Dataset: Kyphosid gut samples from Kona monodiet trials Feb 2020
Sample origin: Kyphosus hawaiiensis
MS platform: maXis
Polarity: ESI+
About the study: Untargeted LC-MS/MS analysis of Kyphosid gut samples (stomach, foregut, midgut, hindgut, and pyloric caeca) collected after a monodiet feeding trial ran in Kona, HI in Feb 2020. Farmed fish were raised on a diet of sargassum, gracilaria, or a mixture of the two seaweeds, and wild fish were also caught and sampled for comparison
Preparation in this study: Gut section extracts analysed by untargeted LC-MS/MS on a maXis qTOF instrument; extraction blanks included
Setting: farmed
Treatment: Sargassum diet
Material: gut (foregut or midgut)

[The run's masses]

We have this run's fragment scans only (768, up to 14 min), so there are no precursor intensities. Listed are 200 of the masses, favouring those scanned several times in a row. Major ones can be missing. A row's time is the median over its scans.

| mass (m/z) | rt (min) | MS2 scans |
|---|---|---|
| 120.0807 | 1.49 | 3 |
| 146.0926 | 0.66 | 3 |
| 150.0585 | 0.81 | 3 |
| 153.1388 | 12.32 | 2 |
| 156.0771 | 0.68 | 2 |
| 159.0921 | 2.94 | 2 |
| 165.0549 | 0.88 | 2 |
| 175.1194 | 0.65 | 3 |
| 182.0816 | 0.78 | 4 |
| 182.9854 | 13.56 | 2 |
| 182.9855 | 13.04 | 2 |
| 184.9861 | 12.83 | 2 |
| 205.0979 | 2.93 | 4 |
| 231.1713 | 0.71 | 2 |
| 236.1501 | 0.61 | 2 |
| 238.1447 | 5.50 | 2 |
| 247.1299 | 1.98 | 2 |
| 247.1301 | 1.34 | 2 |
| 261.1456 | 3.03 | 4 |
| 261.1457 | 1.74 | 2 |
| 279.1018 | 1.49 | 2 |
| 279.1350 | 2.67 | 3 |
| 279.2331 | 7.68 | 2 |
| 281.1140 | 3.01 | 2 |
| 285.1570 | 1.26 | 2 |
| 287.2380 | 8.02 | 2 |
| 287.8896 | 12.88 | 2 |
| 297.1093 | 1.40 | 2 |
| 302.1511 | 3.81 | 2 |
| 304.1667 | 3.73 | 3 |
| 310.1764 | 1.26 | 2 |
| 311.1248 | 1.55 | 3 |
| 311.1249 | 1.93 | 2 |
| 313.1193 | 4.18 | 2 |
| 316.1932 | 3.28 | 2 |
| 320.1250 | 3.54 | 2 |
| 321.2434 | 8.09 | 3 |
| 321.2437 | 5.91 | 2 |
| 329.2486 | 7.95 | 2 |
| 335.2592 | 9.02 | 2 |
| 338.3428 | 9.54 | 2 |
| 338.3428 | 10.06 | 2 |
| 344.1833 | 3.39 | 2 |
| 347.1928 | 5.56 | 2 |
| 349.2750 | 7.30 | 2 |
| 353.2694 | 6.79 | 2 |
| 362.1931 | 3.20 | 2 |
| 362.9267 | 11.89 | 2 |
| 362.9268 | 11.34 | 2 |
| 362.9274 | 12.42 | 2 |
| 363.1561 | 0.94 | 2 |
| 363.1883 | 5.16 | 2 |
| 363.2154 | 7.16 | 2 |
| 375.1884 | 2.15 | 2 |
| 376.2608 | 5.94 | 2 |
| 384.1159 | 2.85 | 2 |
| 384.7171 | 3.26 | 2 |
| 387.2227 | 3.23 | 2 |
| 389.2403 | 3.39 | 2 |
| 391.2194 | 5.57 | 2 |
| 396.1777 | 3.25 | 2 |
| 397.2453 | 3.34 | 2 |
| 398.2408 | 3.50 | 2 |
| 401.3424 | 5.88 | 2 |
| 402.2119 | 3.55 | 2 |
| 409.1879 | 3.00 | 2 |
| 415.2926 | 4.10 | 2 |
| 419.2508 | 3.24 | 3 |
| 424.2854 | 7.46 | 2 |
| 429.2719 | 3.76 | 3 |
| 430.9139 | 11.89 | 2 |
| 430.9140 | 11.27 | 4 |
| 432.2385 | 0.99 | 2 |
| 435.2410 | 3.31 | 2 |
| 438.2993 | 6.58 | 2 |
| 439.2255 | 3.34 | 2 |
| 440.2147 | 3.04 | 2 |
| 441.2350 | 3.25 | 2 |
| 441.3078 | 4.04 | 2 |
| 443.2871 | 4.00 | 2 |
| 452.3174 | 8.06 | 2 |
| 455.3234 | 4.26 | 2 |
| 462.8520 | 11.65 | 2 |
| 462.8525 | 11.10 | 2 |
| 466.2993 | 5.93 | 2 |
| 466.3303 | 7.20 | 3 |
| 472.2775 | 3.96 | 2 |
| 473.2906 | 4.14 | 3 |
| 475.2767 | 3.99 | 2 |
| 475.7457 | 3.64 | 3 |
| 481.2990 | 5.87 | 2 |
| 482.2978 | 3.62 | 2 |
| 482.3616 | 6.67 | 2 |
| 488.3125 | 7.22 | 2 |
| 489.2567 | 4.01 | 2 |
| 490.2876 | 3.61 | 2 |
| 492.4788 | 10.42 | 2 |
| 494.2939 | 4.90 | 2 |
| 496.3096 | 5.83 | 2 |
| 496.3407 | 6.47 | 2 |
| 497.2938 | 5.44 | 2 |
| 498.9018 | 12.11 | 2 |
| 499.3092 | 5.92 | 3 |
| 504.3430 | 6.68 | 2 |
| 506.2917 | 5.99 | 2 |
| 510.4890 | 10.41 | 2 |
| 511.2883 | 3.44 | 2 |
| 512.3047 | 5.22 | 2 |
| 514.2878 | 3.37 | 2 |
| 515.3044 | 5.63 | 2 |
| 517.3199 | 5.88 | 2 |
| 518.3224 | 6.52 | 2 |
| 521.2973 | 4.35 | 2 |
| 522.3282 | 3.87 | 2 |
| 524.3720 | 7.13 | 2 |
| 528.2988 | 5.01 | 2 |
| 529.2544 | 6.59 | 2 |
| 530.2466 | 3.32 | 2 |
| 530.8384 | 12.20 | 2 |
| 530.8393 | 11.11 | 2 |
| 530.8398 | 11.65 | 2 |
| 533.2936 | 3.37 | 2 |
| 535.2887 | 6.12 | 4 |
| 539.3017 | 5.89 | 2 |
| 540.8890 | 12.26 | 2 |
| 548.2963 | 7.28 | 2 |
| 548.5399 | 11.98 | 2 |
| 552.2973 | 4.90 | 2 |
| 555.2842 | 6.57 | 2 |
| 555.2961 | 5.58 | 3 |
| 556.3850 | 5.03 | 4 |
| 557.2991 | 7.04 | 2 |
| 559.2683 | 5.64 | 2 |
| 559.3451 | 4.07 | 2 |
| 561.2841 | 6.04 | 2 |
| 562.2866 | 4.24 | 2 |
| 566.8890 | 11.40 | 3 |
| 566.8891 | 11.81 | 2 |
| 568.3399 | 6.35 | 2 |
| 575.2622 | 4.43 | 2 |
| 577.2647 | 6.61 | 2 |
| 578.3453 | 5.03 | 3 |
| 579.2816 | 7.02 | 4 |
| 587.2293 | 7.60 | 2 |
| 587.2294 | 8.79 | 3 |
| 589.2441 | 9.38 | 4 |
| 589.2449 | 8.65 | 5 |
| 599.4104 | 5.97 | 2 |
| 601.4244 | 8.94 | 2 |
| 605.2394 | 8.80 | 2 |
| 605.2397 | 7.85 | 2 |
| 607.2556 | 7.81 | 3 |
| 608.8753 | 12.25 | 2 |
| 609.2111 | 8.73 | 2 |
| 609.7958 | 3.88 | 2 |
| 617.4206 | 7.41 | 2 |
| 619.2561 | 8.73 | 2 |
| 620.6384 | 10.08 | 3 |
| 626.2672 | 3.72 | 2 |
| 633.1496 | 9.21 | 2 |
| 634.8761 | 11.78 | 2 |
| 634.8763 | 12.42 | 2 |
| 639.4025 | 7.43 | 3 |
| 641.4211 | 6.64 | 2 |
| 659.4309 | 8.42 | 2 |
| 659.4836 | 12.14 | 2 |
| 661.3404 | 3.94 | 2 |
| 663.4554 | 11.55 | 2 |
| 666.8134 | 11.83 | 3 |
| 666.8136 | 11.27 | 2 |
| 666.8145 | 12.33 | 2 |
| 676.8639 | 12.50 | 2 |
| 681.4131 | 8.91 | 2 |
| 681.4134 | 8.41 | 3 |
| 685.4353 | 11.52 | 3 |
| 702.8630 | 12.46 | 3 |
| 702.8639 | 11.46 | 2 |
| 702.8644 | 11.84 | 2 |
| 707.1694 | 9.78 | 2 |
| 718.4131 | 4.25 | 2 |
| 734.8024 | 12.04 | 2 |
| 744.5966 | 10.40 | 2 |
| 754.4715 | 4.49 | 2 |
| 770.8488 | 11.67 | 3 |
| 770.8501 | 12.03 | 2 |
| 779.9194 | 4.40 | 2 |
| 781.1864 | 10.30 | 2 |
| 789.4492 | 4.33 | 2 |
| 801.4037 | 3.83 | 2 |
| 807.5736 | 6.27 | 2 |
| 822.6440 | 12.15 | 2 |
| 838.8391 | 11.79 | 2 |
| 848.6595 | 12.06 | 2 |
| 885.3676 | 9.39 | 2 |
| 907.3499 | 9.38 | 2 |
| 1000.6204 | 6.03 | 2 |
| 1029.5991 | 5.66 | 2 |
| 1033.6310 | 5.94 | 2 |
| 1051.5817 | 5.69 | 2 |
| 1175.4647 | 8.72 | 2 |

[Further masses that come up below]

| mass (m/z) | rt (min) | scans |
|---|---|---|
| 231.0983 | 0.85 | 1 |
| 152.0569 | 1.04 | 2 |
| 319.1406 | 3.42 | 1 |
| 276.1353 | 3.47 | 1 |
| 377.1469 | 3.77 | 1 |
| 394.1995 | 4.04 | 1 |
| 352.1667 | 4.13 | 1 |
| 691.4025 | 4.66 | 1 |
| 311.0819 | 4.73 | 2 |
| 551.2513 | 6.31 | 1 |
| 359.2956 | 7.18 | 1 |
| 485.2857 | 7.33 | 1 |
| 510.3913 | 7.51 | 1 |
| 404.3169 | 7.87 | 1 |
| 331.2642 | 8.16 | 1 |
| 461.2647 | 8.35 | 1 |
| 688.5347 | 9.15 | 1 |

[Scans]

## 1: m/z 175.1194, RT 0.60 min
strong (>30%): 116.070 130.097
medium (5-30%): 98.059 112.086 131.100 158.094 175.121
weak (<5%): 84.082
[M+H]+ of C6H14N4O2: Arginine, NC(N)=NCCCC(N)C(=O)O.
Structure candidates for C6H14N4O2 [M+H]+, most likely first: Arginine, NC(N)=NCCCC(N)C(=O)O 0.90; other 0.10
Fragment ions: 175.121: C6H15N4O2+ (precursor); 130.097: C5H12N3O+ loss of CH3NO; 116.070: C5H10NO2+ (*CCCC(N)C(=O)O); 112.086: C5H10N3+ loss of CH5NO2

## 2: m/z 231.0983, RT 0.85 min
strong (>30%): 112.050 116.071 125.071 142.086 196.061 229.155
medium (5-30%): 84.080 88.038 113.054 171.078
Tentatively Aspartyl-proline, NC(CC(=O)O)C(=O)N1CCCC1C(=O)O or a related isomer (C9H14N2O5, [M+H]+). Likely class: Carboxylic acids and derivatives.
Fragment ions: 196.061: C9H10NO4+ loss of H2O + NH3; 142.086: C7H12NO2+ loss of C2H3NO3; 125.071: C6H9N2O+ loss of C3H6O4; 116.071: C5H10NO2+ loss of C4H5NO3; 84.080: C5H10N+ loss of C4H5NO5

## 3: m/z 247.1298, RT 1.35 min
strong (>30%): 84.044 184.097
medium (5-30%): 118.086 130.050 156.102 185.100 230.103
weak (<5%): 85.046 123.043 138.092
Tentatively gamma-glutamylvaline, CC(C)C(NC(=O)CCC(N)C(=O)O)C(=O)O (C10H18N2O5, [M+H]+). Likely class: Carboxylic acids and derivatives.
Structure candidates for C10H18N2O5 [M+H]+, most likely first: gamma-glutamylvaline, CC(C)C(NC(=O)CCC(N)C(=O)O)C(=O)O 0.55; 2-amino-5-[[(1S)-1-carboxybutyl]amino]-5-oxopentanoic acid, CCCC(NC(=O)CCC(N)C(=O)O)C(=O)O 0.04; H-glu-val-oh, CC(C)C(NC(=O)C(N)CCC(=O)O)C(=O)O 0.03; other 0.38
Fragment ions: 230.103: C10H16NO5+ loss of NH3; 184.097: C9H14NO3+ loss of CH5NO2; 156.102: C8H14NO2+ loss of C2H5NO3; 138.092: C8H12NO+ loss of C2H7NO4; 130.050: C5H8NO3+ loss of C5H11NO2; 118.086: C5H12NO2+ loss of C5H7NO3; 84.044: C4H6NO+ loss of C6H13NO4

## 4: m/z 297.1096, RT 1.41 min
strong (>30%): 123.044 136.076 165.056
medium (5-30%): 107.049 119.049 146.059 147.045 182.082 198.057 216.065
[M+H]+ of C13H16N2O6; probably Aspartyltyrosine, NC(CC(=O)O)C(=O)NC(Cc1ccc(O)cc1)C(=O)O or a near isomer.
Fragment ions: 216.065: C12H10NO3+; 182.082: C9H12NO3+ loss of C4H5NO3; 165.056: C9H9O3+ loss of C4H8N2O3; 147.045: C9H7O2+ loss of C4H10N2O4; 146.059: C9H8NO+ loss of C4H9NO5; 136.076: C8H10NO+ loss of C5H7NO5; 123.044: C7H7O2+ loss of C6H10N2O4; 119.049: C8H7O+ loss of C5H10N2O5; 107.049: C7H7O+ loss of C6H10N2O5

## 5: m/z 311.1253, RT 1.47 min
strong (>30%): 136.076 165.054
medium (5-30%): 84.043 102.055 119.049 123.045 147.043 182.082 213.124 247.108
[M+H]+ of C14H18N2O6. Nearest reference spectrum Glutamyltyrosine, NC(CCC(=O)NC(Cc1ccc(O)cc1)C(=O)O)C(=O)O; the fit is partial, so an isomer is as likely. Ambiguous: alpha-Glutamyl-Tyrosine (NC(CCC(=O)O)C(=O)NC(Cc1ccc(O)cc1)C(=O)O) fits too.
Fragment ions: 182.082: C9H12NO3+ loss of C5H7NO3; 165.054: C9H9O3+ loss of C5H10N2O3; 147.043: C9H7O2+ loss of C5H12N2O4; 136.076: C8H10NO+ loss of C6H9NO5; 123.045: C7H7O2+ loss of C7H12N2O4; 119.049: C8H7O+ loss of C6H12N2O5; 84.043: C4H6NO+

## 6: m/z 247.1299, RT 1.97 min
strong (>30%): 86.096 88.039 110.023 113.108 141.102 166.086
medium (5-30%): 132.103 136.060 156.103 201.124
C10H18N2O5, [M+H]+: aspartylleucine or an isomer (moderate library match). CC(C)CC(NC(=O)C(N)CC(=O)O)C(=O)O.
Fragment ions: 201.124: C9H17N2O3+ loss of CH2O2; 166.086: C9H12NO2+; 156.103: C8H14NO2+ loss of C2H5NO3; 141.102: C7H13N2O+ loss of C3H6O4; 113.108: C6H13N2+ loss of C4H6O5; 110.023: C5H4NO2+; 88.039: C3H6NO2+ loss of C7H13NO3; 86.096: C5H12N+ loss of C5H7NO5

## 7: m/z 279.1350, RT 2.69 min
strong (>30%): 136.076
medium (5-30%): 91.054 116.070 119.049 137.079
C14H18N2O4, seen as [M+H]+. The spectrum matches tyrosyl-proline, NC(Cc1ccc(O)cc1)C(=O)N1CCCC1C(=O)O (MSI level 2).
Fragment ions: 136.076: C8H10NO+ tyrosine immonium; 119.049: C8H7O+ loss of C6H12N2O3; 116.070: C5H10NO2+ (*N1CCCC1C(=O)O); 91.054: C7H7+ benzyl/tropylium

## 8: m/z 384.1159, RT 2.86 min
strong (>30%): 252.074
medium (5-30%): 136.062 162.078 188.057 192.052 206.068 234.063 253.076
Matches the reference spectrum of S-N6-succinyladenosine. Formula C14H17N5O8, ion [M+H]+, structure O=C(O)CC(Nc1ncnc2c1ncn2C1OC(CO)C(O)C1O)C(=O)O.
Fragment ions: 252.074: C9H10N5O4+ (*n1cnc2c(NC(CC(=O)O)C(=O)O)ncnc21); 234.063: C9H8N5O3+ loss of C5H10O5; 206.068: C8H8N5O2+ loss of C6H10O6; 192.052: C7H6N5O2+ loss of C7H12O6; 188.057: C8H6N5O+ loss of C6H12O7; 162.078: C7H8N5+; 136.062: C5H6N5+ protonated adenine

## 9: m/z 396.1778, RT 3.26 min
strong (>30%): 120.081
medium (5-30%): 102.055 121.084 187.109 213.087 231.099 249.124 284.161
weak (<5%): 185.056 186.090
Tentatively Phe-Glu-Thr, CC(O)C(NC(=O)C(CCC(=O)O)NC(=O)C(N)Cc1ccccc1)C(=O)O or a related isomer (C18H25N3O7, [M+H]+).
Structure candidates for C18H25N3O7 [M+H]+, most likely first: Phe-Glu-Thr, CC(O)C(NC(=O)C(CCC(=O)O)NC(=O)C(N)Cc1ccccc1)C(=O)O 0.40; Glu-Phe-Thr, CC(O)C(NC(=O)C(Cc1ccccc1)NC(=O)C(N)CCC(=O)O)C(=O)O 0.20; other 0.40
Fragment ions: 284.161: C13H22N3O4+ loss of C5H4O3; 249.124: C13H17N2O3+ loss of C5H9NO4; 231.099: C9H15N2O5+ loss of C9H11NO2; 213.087: C9H13N2O4+ loss of C9H13NO3; 187.109: C8H15N2O3+; 185.056: C7H9N2O4+; 120.081: C8H10N+; 102.055: C4H8NO2+

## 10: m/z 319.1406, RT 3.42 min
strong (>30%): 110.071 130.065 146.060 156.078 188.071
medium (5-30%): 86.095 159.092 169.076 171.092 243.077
[M+H]+ of C15H18N4O4; probably Asn-Trp, NC(=O)CC(N)C(=O)NC(Cc1c[nH]c2ccccc12)C(=O)O or a near isomer.
Fragment ions: 243.077: C13H11N2O3+ loss of C2H8N2O; 188.071: C11H10NO2+ loss of C4H9N3O2; 171.092: C11H11N2+ loss of C4H8N2O4; 169.076: C11H9N2+ loss of C4H10N2O4; 159.092: C10H11N2+ loss of C5H8N2O4; 146.060: C9H8NO+ loss of C6H11N3O3; 130.065: C9H8N+ loss of C6H11N3O4; 110.071: C5H8N3+

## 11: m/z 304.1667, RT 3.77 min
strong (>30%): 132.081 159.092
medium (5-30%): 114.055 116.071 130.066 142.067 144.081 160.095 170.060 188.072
[M+H]+ of C16H21N3O3; probably tryptophylvaline, CC(C)C(NC(=O)C(N)Cc1c[nH]c2ccccc12)C(=O)O or a near isomer. Likely class: Carboxylic acids and derivatives.
Fragment ions: 170.060: C11H8NO+ loss of C5H14N2O2; 159.092: C10H11N2+ loss of C6H11NO3; 144.081: C10H10N+ loss of C6H12N2O3; 132.081: C9H10N+ loss of C7H12N2O3; 130.066: C9H8N+ loss of C7H14N2O3; 116.071: C5H10NO2+ loss of C11H12N2O; 114.055: C5H8NO2+ loss of C11H14N2O

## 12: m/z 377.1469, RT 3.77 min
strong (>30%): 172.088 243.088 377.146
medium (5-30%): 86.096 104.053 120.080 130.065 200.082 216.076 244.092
Likely Riboflavin, Cc1cc2nc3c(=O)[nH]c(=O)nc-3n(CC(O)C(O)C(O)CO)c2cc1C (C17H20N4O6, [M+H]+).
Structure candidates for C17H20N4O6 [M+H]+, most likely first: Riboflavin, Cc1cc2nc3c(=O)[nH]c(=O)nc-3n(CC(O)C(O)C(O)CO)c2cc1C 0.84; other 0.16
Fragment ions: 377.146: C17H21N4O6+ (precursor); 243.088: C12H11N4O2+ (*n1c2nc(=O)[nH]c(=O)c-2nc2cc(C)c(C)cc21); 216.076: C11H10N3O2+ loss of C6H11NO4; 200.082: C11H10N3O+ loss of C6H11NO5; 172.088: C12H12O+•; 130.065: C9H8N+; 120.080: C8H10N+; 86.096: C5H12N+

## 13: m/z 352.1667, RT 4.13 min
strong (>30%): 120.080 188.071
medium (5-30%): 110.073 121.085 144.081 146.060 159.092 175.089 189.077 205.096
C20H21N3O3, [M+H]+: H-phe-trp-oh or an isomer (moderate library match). NC(Cc1ccccc1)C(=O)NC(Cc1c[nH]c2ccccc12)C(=O)O.
Fragment ions: 188.071: C11H10NO2+ loss of C9H12N2O; 159.092: C10H11N2+ loss of C10H11NO3; 146.060: C9H8NO+; 144.081: C10H10N+; 120.080: C8H10N+

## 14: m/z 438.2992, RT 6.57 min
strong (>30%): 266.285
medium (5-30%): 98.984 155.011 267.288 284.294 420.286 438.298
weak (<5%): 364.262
[M+H]+ of LPE O-16:1, C21H44NO6P; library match, given at the level the spectrum supports. The chain is known only by its carbons and double bonds.
Fragment ions: 438.298: C21H45NO6P+ (precursor); 420.286: C21H43NO5P+ loss of H2O; 364.262: C18H39NO4P+ loss of C3H6O2; 284.294: C18H38NO+ loss of C3H7O5P; 266.285: C18H36N+ loss of C3H9O6P; 98.984: H4O4P+

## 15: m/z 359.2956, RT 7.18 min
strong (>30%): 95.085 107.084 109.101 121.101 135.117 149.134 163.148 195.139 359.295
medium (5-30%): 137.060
Tentatively Lithocholic acid, CC(CCC(=O)O)C1CCC2C3CCC4CC(O)CCC4(C)C3CCC12C or a related isomer (C24H40O3, [M+H-H2O]+).
Structure candidates for C24H40O3 [M+H-H2O]+, most likely first: Lithocholic acid, CC(CCC(=O)O)C1CCC2C3CCC4CC(O)CCC4(C)C3CCC12C 0.47; CC(CCC(=O)O)C1CCC2C3CCC4CCCC(O)C4(C)C3CCC12C 0.04; CC(CCC1CCC2C3CCC4CC(O)CCC4(C)C3CCC12C)C(=O)O 0.03; other 0.46
Fragment ions: 359.295: C24H39O2+ (precursor); 163.148: C12H19+ loss of C12H20O2; 137.060: C8H9O2+; 135.117: C10H15+; 121.101: C9H13+; 109.101: C8H13+; 95.085: C7H11+

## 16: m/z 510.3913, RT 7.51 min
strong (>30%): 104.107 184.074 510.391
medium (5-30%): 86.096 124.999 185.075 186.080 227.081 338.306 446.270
Likely the lipid LPC O-18:0 (C26H56NO6P, [M+H]+).
Fragment ions: 510.391: C26H57NO6P+ (precursor); 184.074: C5H15NO4P+; 104.107: C5H14NO+; 86.096: C5H12N+

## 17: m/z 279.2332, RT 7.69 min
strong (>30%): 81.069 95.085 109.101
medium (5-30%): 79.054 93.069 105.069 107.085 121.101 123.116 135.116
C18H30O2, seen as [M+H]+: FA 18:3. Double-bond position and branching are not determined.
Fragment ions: 135.116: C10H15+ loss of C8H16O2; 123.116: C9H15+ loss of C9H16O2; 121.101: C9H13+ loss of C9H18O2; 109.101: C8H13+ loss of C10H18O2; 107.085: C8H11+ loss of C10H20O2; 105.069: C8H9+ loss of C10H22O2; 95.085: C7H11+ loss of C11H20O2; 93.069: C7H9+ loss of C11H22O2; 81.069: C6H9+ loss of C12H22O2; 79.054: C6H7+

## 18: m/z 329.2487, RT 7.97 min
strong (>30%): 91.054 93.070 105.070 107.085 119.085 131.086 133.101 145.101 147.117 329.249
Lipid FA 22:6 (C22H32O2, [M+H]+), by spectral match.
Fragment ions: 329.249: C22H33O2+ (precursor); 147.117: C11H15+ loss of C11H18O2; 145.101: C11H13+ loss of C11H20O2; 133.101: C10H13+ loss of C12H20O2; 131.086: C10H11+ loss of C12H22O2; 119.085: C9H11+; 107.085: C8H11+; 105.070: C8H9+; 93.070: C7H9+; 91.054: C7H7+

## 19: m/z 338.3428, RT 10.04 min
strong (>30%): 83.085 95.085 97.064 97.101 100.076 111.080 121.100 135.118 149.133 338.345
Tentative: FA 22:1 amide (C22H43NO, [M+H]+). Double-bond position and branching are not determined.
Fragment ions: 338.345: C22H44NO+ (precursor); 149.133: C11H17+; 135.118: C10H15+; 121.100: C9H13+; 111.080: C7H11O+; 100.076: C5H10NO+; 97.101: C7H13+; 97.064: C6H9O+; 95.085: C7H11+; 83.085: C6H11+

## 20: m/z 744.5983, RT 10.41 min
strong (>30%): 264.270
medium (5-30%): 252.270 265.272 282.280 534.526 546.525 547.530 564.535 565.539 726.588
A weak lead: HexCer 36:1;O3, C42H81NO9, [M+H]+.
Fragment ions: 726.588: C42H80NO8+ loss of H2O; 564.535: C36H70NO3+ loss of C6H12O6; 546.525: C36H68NO2+ loss of C6H14O7; 534.526: C35H68NO2+; 282.280: C18H36NO+; 264.270: C18H34N+; 252.270: C17H34N+

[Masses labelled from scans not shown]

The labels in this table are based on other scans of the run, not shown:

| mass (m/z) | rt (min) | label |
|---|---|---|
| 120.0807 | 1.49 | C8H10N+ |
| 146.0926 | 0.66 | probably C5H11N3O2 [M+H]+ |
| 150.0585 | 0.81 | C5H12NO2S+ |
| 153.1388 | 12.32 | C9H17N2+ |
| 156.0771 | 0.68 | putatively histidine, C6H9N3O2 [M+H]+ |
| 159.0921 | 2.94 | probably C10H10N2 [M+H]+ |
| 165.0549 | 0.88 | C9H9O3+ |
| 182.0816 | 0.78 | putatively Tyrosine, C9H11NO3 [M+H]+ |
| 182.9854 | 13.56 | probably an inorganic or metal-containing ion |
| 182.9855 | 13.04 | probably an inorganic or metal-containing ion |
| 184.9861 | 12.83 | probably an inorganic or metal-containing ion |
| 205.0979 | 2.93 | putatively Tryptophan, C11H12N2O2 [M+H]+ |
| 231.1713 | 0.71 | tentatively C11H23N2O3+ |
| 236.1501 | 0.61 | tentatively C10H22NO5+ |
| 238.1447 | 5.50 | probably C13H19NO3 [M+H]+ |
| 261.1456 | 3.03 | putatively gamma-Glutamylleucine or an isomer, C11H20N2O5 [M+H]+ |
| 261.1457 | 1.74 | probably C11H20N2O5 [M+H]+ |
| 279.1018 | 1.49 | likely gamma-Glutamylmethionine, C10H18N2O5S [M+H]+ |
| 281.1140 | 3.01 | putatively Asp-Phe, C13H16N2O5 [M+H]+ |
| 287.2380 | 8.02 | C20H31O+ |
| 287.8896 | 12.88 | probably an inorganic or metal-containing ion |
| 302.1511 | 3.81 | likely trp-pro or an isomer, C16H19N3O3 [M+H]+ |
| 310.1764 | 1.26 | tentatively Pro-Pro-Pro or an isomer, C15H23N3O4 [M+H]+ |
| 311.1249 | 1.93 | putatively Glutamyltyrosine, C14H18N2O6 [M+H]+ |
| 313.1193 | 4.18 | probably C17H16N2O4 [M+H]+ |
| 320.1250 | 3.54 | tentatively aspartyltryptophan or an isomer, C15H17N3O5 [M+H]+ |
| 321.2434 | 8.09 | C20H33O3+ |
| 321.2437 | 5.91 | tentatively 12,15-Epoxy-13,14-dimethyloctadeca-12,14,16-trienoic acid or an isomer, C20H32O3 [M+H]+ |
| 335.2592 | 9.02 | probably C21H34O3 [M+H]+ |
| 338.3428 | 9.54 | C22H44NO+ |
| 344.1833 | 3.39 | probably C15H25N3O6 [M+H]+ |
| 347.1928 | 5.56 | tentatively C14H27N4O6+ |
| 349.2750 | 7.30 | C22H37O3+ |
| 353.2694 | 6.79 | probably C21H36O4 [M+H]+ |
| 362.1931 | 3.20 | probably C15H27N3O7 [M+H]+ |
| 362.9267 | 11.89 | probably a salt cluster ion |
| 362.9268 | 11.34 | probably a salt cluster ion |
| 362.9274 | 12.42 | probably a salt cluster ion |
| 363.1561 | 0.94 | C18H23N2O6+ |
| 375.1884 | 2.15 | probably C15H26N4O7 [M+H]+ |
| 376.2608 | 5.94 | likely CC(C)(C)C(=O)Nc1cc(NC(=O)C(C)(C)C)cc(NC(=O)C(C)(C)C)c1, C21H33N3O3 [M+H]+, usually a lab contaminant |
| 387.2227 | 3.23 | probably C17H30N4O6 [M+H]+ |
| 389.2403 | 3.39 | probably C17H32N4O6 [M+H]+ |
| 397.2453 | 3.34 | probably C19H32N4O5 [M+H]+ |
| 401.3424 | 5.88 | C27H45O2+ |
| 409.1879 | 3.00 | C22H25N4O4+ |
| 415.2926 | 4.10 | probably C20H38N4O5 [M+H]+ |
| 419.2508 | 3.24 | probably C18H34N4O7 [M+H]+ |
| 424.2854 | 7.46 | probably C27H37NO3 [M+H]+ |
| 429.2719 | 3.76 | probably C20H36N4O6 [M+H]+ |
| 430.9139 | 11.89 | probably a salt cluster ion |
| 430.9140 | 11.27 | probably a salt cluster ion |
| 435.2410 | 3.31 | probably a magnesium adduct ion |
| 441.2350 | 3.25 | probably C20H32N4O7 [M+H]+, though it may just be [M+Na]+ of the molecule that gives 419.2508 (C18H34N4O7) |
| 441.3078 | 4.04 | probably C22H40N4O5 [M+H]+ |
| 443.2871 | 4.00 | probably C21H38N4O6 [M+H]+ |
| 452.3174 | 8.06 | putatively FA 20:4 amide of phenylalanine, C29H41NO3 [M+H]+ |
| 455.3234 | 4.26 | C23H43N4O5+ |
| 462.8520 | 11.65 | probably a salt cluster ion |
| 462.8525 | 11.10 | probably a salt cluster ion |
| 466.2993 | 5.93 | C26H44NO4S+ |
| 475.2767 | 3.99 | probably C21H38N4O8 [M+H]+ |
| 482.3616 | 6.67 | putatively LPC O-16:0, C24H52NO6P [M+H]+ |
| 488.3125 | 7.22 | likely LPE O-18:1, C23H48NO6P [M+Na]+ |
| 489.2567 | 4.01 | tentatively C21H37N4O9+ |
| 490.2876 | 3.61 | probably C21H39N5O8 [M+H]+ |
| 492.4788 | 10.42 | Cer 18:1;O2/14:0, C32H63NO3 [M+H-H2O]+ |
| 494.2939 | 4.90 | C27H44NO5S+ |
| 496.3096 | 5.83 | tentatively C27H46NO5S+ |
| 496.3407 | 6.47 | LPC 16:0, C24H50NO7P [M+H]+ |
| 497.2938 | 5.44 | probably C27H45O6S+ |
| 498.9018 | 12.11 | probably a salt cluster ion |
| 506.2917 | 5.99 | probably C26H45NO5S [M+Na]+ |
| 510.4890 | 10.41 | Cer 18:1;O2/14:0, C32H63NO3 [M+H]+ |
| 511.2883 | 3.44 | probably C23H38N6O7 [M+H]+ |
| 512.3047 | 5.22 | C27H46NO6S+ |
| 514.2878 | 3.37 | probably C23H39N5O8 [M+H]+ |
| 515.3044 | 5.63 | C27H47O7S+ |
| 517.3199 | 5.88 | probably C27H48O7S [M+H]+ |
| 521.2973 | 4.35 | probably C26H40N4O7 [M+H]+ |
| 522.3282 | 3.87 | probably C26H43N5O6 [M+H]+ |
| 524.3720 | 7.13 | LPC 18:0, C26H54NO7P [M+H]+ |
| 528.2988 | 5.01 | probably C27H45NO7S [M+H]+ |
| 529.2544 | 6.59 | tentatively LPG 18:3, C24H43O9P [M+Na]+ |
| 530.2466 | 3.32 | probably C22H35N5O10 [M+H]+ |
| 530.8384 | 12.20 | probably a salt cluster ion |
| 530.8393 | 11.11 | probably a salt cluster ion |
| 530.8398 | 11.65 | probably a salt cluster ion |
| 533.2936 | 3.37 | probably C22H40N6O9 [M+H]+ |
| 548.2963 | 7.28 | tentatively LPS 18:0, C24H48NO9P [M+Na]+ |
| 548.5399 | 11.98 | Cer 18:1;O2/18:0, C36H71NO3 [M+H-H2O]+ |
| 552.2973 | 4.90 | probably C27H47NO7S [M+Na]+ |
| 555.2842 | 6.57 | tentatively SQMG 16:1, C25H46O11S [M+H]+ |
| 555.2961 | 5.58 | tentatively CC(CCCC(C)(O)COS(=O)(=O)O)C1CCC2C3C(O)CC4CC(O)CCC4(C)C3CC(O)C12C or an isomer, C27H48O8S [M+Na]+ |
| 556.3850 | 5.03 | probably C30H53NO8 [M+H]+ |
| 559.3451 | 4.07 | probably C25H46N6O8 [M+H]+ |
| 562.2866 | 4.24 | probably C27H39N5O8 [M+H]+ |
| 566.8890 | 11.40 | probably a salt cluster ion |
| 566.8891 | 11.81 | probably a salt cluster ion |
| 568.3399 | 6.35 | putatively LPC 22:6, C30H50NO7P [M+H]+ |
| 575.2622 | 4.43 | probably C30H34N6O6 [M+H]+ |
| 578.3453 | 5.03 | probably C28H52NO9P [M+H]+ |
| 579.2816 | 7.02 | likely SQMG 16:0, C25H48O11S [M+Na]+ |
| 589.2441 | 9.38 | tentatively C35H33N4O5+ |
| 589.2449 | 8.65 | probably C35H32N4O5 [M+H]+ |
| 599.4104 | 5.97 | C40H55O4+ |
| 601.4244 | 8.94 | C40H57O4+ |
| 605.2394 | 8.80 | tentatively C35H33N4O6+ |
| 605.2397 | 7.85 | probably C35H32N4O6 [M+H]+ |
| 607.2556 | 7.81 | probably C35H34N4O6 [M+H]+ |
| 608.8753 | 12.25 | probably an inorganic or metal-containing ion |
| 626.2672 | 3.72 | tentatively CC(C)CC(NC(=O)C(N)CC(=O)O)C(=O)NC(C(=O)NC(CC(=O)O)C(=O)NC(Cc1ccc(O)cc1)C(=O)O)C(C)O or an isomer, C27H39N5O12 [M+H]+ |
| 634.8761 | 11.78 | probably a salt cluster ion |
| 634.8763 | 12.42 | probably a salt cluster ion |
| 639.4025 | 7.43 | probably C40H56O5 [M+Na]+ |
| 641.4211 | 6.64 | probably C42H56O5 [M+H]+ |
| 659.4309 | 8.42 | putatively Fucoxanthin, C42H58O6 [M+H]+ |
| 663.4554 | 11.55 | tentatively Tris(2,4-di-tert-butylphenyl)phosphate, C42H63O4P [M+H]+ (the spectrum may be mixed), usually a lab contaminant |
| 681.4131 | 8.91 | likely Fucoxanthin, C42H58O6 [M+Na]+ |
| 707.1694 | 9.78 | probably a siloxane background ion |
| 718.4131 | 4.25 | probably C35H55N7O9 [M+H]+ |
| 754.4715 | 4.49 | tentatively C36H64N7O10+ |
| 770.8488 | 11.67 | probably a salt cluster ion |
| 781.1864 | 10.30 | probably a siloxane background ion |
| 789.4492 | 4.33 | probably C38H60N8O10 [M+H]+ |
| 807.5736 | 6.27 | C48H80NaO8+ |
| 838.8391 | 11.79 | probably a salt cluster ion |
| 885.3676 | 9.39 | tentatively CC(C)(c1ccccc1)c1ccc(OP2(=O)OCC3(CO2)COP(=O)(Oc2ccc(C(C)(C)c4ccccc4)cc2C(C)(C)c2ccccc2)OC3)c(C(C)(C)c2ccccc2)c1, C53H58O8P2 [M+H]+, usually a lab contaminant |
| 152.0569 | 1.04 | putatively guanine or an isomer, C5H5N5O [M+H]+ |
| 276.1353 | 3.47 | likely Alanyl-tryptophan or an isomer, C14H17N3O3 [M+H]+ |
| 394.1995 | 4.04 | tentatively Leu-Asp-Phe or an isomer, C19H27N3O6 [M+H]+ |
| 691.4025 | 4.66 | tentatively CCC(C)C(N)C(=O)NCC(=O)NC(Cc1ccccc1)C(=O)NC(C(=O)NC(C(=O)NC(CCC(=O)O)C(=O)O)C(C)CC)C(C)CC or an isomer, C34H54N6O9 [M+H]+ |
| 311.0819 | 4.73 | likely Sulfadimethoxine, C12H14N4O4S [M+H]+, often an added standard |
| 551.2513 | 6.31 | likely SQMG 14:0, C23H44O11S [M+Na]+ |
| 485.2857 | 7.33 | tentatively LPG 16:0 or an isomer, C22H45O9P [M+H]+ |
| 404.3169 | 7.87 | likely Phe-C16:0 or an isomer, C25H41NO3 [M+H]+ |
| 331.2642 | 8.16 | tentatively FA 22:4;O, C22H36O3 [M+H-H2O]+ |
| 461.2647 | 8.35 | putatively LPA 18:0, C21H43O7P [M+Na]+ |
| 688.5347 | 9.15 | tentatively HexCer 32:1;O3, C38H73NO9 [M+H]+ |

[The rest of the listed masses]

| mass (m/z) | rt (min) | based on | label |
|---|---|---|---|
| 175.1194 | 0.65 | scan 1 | Arginine, C6H14N4O2 [M+H]+ |
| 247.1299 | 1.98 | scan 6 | tentatively aspartylleucine or an isomer, C10H18N2O5 [M+H]+ |
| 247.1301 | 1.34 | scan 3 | tentatively gamma-glutamylvaline, C10H18N2O5 [M+H]+ |
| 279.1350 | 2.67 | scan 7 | putatively tyrosyl-proline, C14H18N2O4 [M+H]+ |
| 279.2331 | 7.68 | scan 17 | putatively FA 18:3, C18H30O2 [M+H]+ |
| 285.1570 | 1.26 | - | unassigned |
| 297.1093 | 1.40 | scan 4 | likely Aspartyltyrosine or an isomer, C13H16N2O6 [M+H]+ |
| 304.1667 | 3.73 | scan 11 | likely tryptophylvaline or an isomer, C16H21N3O3 [M+H]+ |
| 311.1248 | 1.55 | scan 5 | tentatively Glutamyltyrosine or an isomer, C14H18N2O6 [M+H]+ |
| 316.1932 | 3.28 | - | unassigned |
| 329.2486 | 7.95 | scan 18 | putatively FA 22:6, C22H32O2 [M+H]+ |
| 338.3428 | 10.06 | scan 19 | tentatively FA 22:1 amide or an isomer, C22H43NO [M+H]+, usually a lab contaminant |
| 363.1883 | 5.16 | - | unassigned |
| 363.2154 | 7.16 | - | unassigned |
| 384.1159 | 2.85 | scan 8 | putatively S-N6-succinyladenosine, C14H17N5O8 [M+H]+ |
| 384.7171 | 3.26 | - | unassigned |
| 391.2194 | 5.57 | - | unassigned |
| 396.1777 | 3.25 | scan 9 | tentatively Phe-Glu-Thr or an isomer, C18H25N3O7 [M+H]+ |
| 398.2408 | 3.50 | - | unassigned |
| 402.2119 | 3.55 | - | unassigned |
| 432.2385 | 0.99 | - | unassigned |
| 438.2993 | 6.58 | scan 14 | putatively LPE O-16:1, C21H44NO6P [M+H]+ |
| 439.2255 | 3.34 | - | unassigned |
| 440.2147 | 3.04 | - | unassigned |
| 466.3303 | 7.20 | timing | probably [M+H]+ of the molecule that gives 488.3125 (likely LPE O-18:1) |
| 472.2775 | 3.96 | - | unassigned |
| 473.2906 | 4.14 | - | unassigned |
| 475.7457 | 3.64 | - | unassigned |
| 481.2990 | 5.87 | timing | probably [M+H-2H2O]+ of the molecule that gives 517.3199 (C27H48O7S) |
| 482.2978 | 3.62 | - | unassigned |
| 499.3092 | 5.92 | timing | probably [M+H-H2O]+ of the molecule that gives 517.3199 (C27H48O7S) |
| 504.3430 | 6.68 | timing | probably [M+Na]+ of the molecule that gives 482.3616 (putatively LPC O-16:0) |
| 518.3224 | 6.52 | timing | probably [M+Na]+ of the molecule that gives 496.3407 (LPC 16:0) |
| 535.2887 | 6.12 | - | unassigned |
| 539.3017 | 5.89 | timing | probably [M+Na]+ of the molecule that gives 517.3199 (C27H48O7S) |
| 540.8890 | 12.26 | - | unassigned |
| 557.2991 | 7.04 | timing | probably [M+H]+ of the molecule that gives 579.2816 (likely SQMG 16:0) |
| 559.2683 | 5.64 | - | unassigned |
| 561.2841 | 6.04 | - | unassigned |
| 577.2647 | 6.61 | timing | probably [M+Na]+ of the molecule that gives 555.2842 (tentatively SQMG 16:1) |
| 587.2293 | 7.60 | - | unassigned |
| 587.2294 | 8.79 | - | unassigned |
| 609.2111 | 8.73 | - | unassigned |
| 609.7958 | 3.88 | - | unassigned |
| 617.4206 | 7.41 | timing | probably [M+H]+ of the molecule that gives 639.4025 (C40H56O5) |
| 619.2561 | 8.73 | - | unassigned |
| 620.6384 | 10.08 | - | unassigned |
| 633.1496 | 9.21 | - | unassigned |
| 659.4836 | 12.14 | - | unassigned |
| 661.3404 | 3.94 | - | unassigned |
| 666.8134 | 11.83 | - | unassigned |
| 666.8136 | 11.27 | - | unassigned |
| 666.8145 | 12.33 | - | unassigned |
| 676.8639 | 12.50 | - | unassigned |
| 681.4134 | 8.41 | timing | probably [M+Na]+ of the molecule that gives 659.4309 (putatively Fucoxanthin) |
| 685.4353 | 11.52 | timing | probably [M+Na]+ of the molecule that gives 663.4554 (tentatively Tris(2,4-di-tert-butylphenyl)phosphate), usually a lab contaminant |
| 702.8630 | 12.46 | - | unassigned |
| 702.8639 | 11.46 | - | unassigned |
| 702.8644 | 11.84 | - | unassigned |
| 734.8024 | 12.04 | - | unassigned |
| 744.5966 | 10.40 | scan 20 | tentatively HexCer 36:1;O3, C42H81NO9 [M+H]+ |
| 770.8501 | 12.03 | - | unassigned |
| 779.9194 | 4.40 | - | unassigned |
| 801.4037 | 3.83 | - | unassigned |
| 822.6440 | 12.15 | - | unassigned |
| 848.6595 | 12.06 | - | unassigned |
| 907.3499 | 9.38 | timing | probably [M+Na]+ of the molecule that gives 885.3676 (C53H58O8P2), usually a lab contaminant |
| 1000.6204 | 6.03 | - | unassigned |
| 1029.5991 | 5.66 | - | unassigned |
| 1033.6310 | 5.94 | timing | probably [2M+H]+ of the molecule that gives 517.3199 (C27H48O7S) |
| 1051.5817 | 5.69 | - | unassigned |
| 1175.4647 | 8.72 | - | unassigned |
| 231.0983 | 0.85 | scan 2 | tentatively Aspartyl-proline or an isomer, C9H14N2O5 [M+H]+ |
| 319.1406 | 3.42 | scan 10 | likely Asn-Trp or an isomer, C15H18N4O4 [M+H]+ |
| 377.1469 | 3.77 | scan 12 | likely Riboflavin, C17H20N4O6 [M+H]+ |
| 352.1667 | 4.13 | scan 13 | tentatively H-phe-trp-oh or an isomer, C20H21N3O3 [M+H]+ |
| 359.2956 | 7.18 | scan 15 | tentatively Lithocholic acid or an isomer, C24H40O3 [M+H-H2O]+ |
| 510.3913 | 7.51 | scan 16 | likely LPC O-18:0, C26H56NO6P [M+H]+ |

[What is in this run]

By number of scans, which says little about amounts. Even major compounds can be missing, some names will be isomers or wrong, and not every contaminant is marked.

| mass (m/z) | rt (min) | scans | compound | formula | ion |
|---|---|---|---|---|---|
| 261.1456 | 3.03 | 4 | putatively gamma-Glutamylleucine or an isomer | C11H20N2O5 | [M+H]+ |
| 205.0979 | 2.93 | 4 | putatively Tryptophan | C11H12N2O2 | [M+H]+ |
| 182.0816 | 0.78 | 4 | putatively Tyrosine | C9H11NO3 | [M+H]+ |
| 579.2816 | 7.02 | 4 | likely SQMG 16:0 | C25H48O11S | [M+Na]+ |
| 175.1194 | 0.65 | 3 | Arginine | C6H14N4O2 | [M+H]+ |
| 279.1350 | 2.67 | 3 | putatively tyrosyl-proline | C14H18N2O4 | [M+H]+ |
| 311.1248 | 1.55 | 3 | tentatively Glutamyltyrosine or an isomer | C14H18N2O6 | [M+H]+ |
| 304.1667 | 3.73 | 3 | likely tryptophylvaline or an isomer | C16H21N3O3 | [M+H]+ |
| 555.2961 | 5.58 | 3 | tentatively CC(CCCC(C)(O)COS(=O)(=O)O)C1CCC2C3C(O)CC4CC(O)CCC4(C)C3CC(O)C12C or an isomer | C27H48O8S | [M+Na]+ |
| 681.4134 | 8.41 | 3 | putatively Fucoxanthin | C42H58O6 | probably [M+Na]+ |
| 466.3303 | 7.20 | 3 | likely LPE O-18:1 | C23H48NO6P | probably [M+H]+ |
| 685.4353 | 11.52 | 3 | tentatively Tris(2,4-di-tert-butylphenyl)phosphate (the spectrum may be mixed), usually a lab contaminant | C42H63O4P | probably [M+Na]+ |
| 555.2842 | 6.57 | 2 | tentatively SQMG 16:1 | C25H46O11S | [M+H]+ |
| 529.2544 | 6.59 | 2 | tentatively LPG 18:3 | C24H43O9P | [M+Na]+ |
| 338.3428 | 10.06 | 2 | tentatively FA 22:1 amide or an isomer, usually a lab contaminant | C22H43NO | [M+H]+ |
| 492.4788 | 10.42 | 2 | Cer 18:1;O2/14:0 | C32H63NO3 | [M+H-H2O]+ |
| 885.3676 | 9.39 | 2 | tentatively CC(C)(c1ccccc1)c1ccc(OP2(=O)OCC3(CO2)COP(=O)(Oc2ccc(C(C)(C)c4ccccc4)cc2C(C)(C)c2ccccc2)OC3)c(C(C)(C)c2ccccc2)c1, usually a lab contaminant | C53H58O8P2 | [M+H]+ |
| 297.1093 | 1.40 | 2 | likely Aspartyltyrosine or an isomer | C13H16N2O6 | [M+H]+ |
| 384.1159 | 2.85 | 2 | putatively S-N6-succinyladenosine | C14H17N5O8 | [M+H]+ |
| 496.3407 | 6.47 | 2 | LPC 16:0 | C24H50NO7P | [M+H]+ |
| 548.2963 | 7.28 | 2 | tentatively LPS 18:0 | C24H48NO9P | [M+Na]+ |
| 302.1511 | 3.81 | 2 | likely trp-pro or an isomer | C16H19N3O3 | [M+H]+ |
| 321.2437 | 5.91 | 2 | tentatively 12,15-Epoxy-13,14-dimethyloctadeca-12,14,16-trienoic acid or an isomer | C20H32O3 | [M+H]+ |
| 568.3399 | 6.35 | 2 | putatively LPC 22:6 | C30H50NO7P | [M+H]+ |
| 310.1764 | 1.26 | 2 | tentatively Pro-Pro-Pro or an isomer | C15H23N3O4 | [M+H]+ |
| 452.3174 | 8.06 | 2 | putatively FA 20:4 amide of phenylalanine | C29H41NO3 | [M+H]+ |
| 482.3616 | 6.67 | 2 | putatively LPC O-16:0 | C24H52NO6P | [M+H]+ |
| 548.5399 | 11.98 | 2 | Cer 18:1;O2/18:0 | C36H71NO3 | [M+H-H2O]+ |
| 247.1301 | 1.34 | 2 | tentatively gamma-glutamylvaline | C10H18N2O5 | [M+H]+ |
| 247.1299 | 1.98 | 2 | tentatively aspartylleucine or an isomer | C10H18N2O5 | [M+H]+ |
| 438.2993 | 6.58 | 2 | putatively LPE O-16:1 | C21H44NO6P | [M+H]+ |
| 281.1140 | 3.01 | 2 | putatively Asp-Phe | C13H16N2O5 | [M+H]+ |
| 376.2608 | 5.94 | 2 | likely CC(C)(C)C(=O)Nc1cc(NC(=O)C(C)(C)C)cc(NC(=O)C(C)(C)C)c1, usually a lab contaminant | C21H33N3O3 | [M+H]+ |
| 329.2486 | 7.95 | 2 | putatively FA 22:6 | C22H32O2 | [M+H]+ |
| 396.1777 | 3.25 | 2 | tentatively Phe-Glu-Thr or an isomer | C18H25N3O7 | [M+H]+ |
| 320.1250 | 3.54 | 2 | tentatively aspartyltryptophan or an isomer | C15H17N3O5 | [M+H]+ |
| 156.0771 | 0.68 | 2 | putatively histidine | C6H9N3O2 | [M+H]+ |
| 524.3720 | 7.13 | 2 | LPC 18:0 | C26H54NO7P | [M+H]+ |
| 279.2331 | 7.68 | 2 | putatively FA 18:3 | C18H30O2 | [M+H]+ |
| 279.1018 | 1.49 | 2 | likely gamma-Glutamylmethionine | C10H18N2O5S | [M+H]+ |
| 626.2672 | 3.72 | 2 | tentatively CC(C)CC(NC(=O)C(N)CC(=O)O)C(=O)NC(C(=O)NC(CC(=O)O)C(=O)NC(Cc1ccc(O)cc1)C(=O)O)C(C)O or an isomer | C27H39N5O12 | [M+H]+ |
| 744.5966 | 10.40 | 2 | tentatively HexCer 36:1;O3 | C42H81NO9 | [M+H]+ |
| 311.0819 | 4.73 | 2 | likely Sulfadimethoxine, often an added standard | C12H14N4O4S | [M+H]+ |
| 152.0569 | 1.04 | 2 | putatively guanine or an isomer | C5H5N5O | [M+H]+ |
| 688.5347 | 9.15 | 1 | tentatively HexCer 32:1;O3 | C38H73NO9 | [M+H]+ |
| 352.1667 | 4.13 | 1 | tentatively H-phe-trp-oh or an isomer | C20H21N3O3 | [M+H]+ |
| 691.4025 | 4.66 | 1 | tentatively CCC(C)C(N)C(=O)NCC(=O)NC(Cc1ccccc1)C(=O)NC(C(=O)NC(C(=O)NC(CCC(=O)O)C(=O)O)C(C)CC)C(C)CC or an isomer | C34H54N6O9 | [M+H]+ |
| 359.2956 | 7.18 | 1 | tentatively Lithocholic acid or an isomer | C24H40O3 | [M+H-H2O]+ |
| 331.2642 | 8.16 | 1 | tentatively FA 22:4;O | C22H36O3 | [M+H-H2O]+ |
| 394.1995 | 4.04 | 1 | tentatively Leu-Asp-Phe or an isomer | C19H27N3O6 | [M+H]+ |
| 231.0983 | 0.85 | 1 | tentatively Aspartyl-proline or an isomer | C9H14N2O5 | [M+H]+ |
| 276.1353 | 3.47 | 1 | likely Alanyl-tryptophan or an isomer | C14H17N3O3 | [M+H]+ |
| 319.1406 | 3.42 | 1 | likely Asn-Trp or an isomer | C15H18N4O4 | [M+H]+ |
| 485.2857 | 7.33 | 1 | tentatively LPG 16:0 or an isomer | C22H45O9P | [M+H]+ |
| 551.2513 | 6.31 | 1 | likely SQMG 14:0 | C23H44O11S | [M+Na]+ |
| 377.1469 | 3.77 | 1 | likely Riboflavin | C17H20N4O6 | [M+H]+ |
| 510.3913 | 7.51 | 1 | likely LPC O-18:0 | C26H56NO6P | [M+H]+ |
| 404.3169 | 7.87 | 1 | likely Phe-C16:0 or an isomer | C25H41NO3 | [M+H]+ |
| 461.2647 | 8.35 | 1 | putatively LPA 18:0 | C21H43O7P | [M+Na]+ |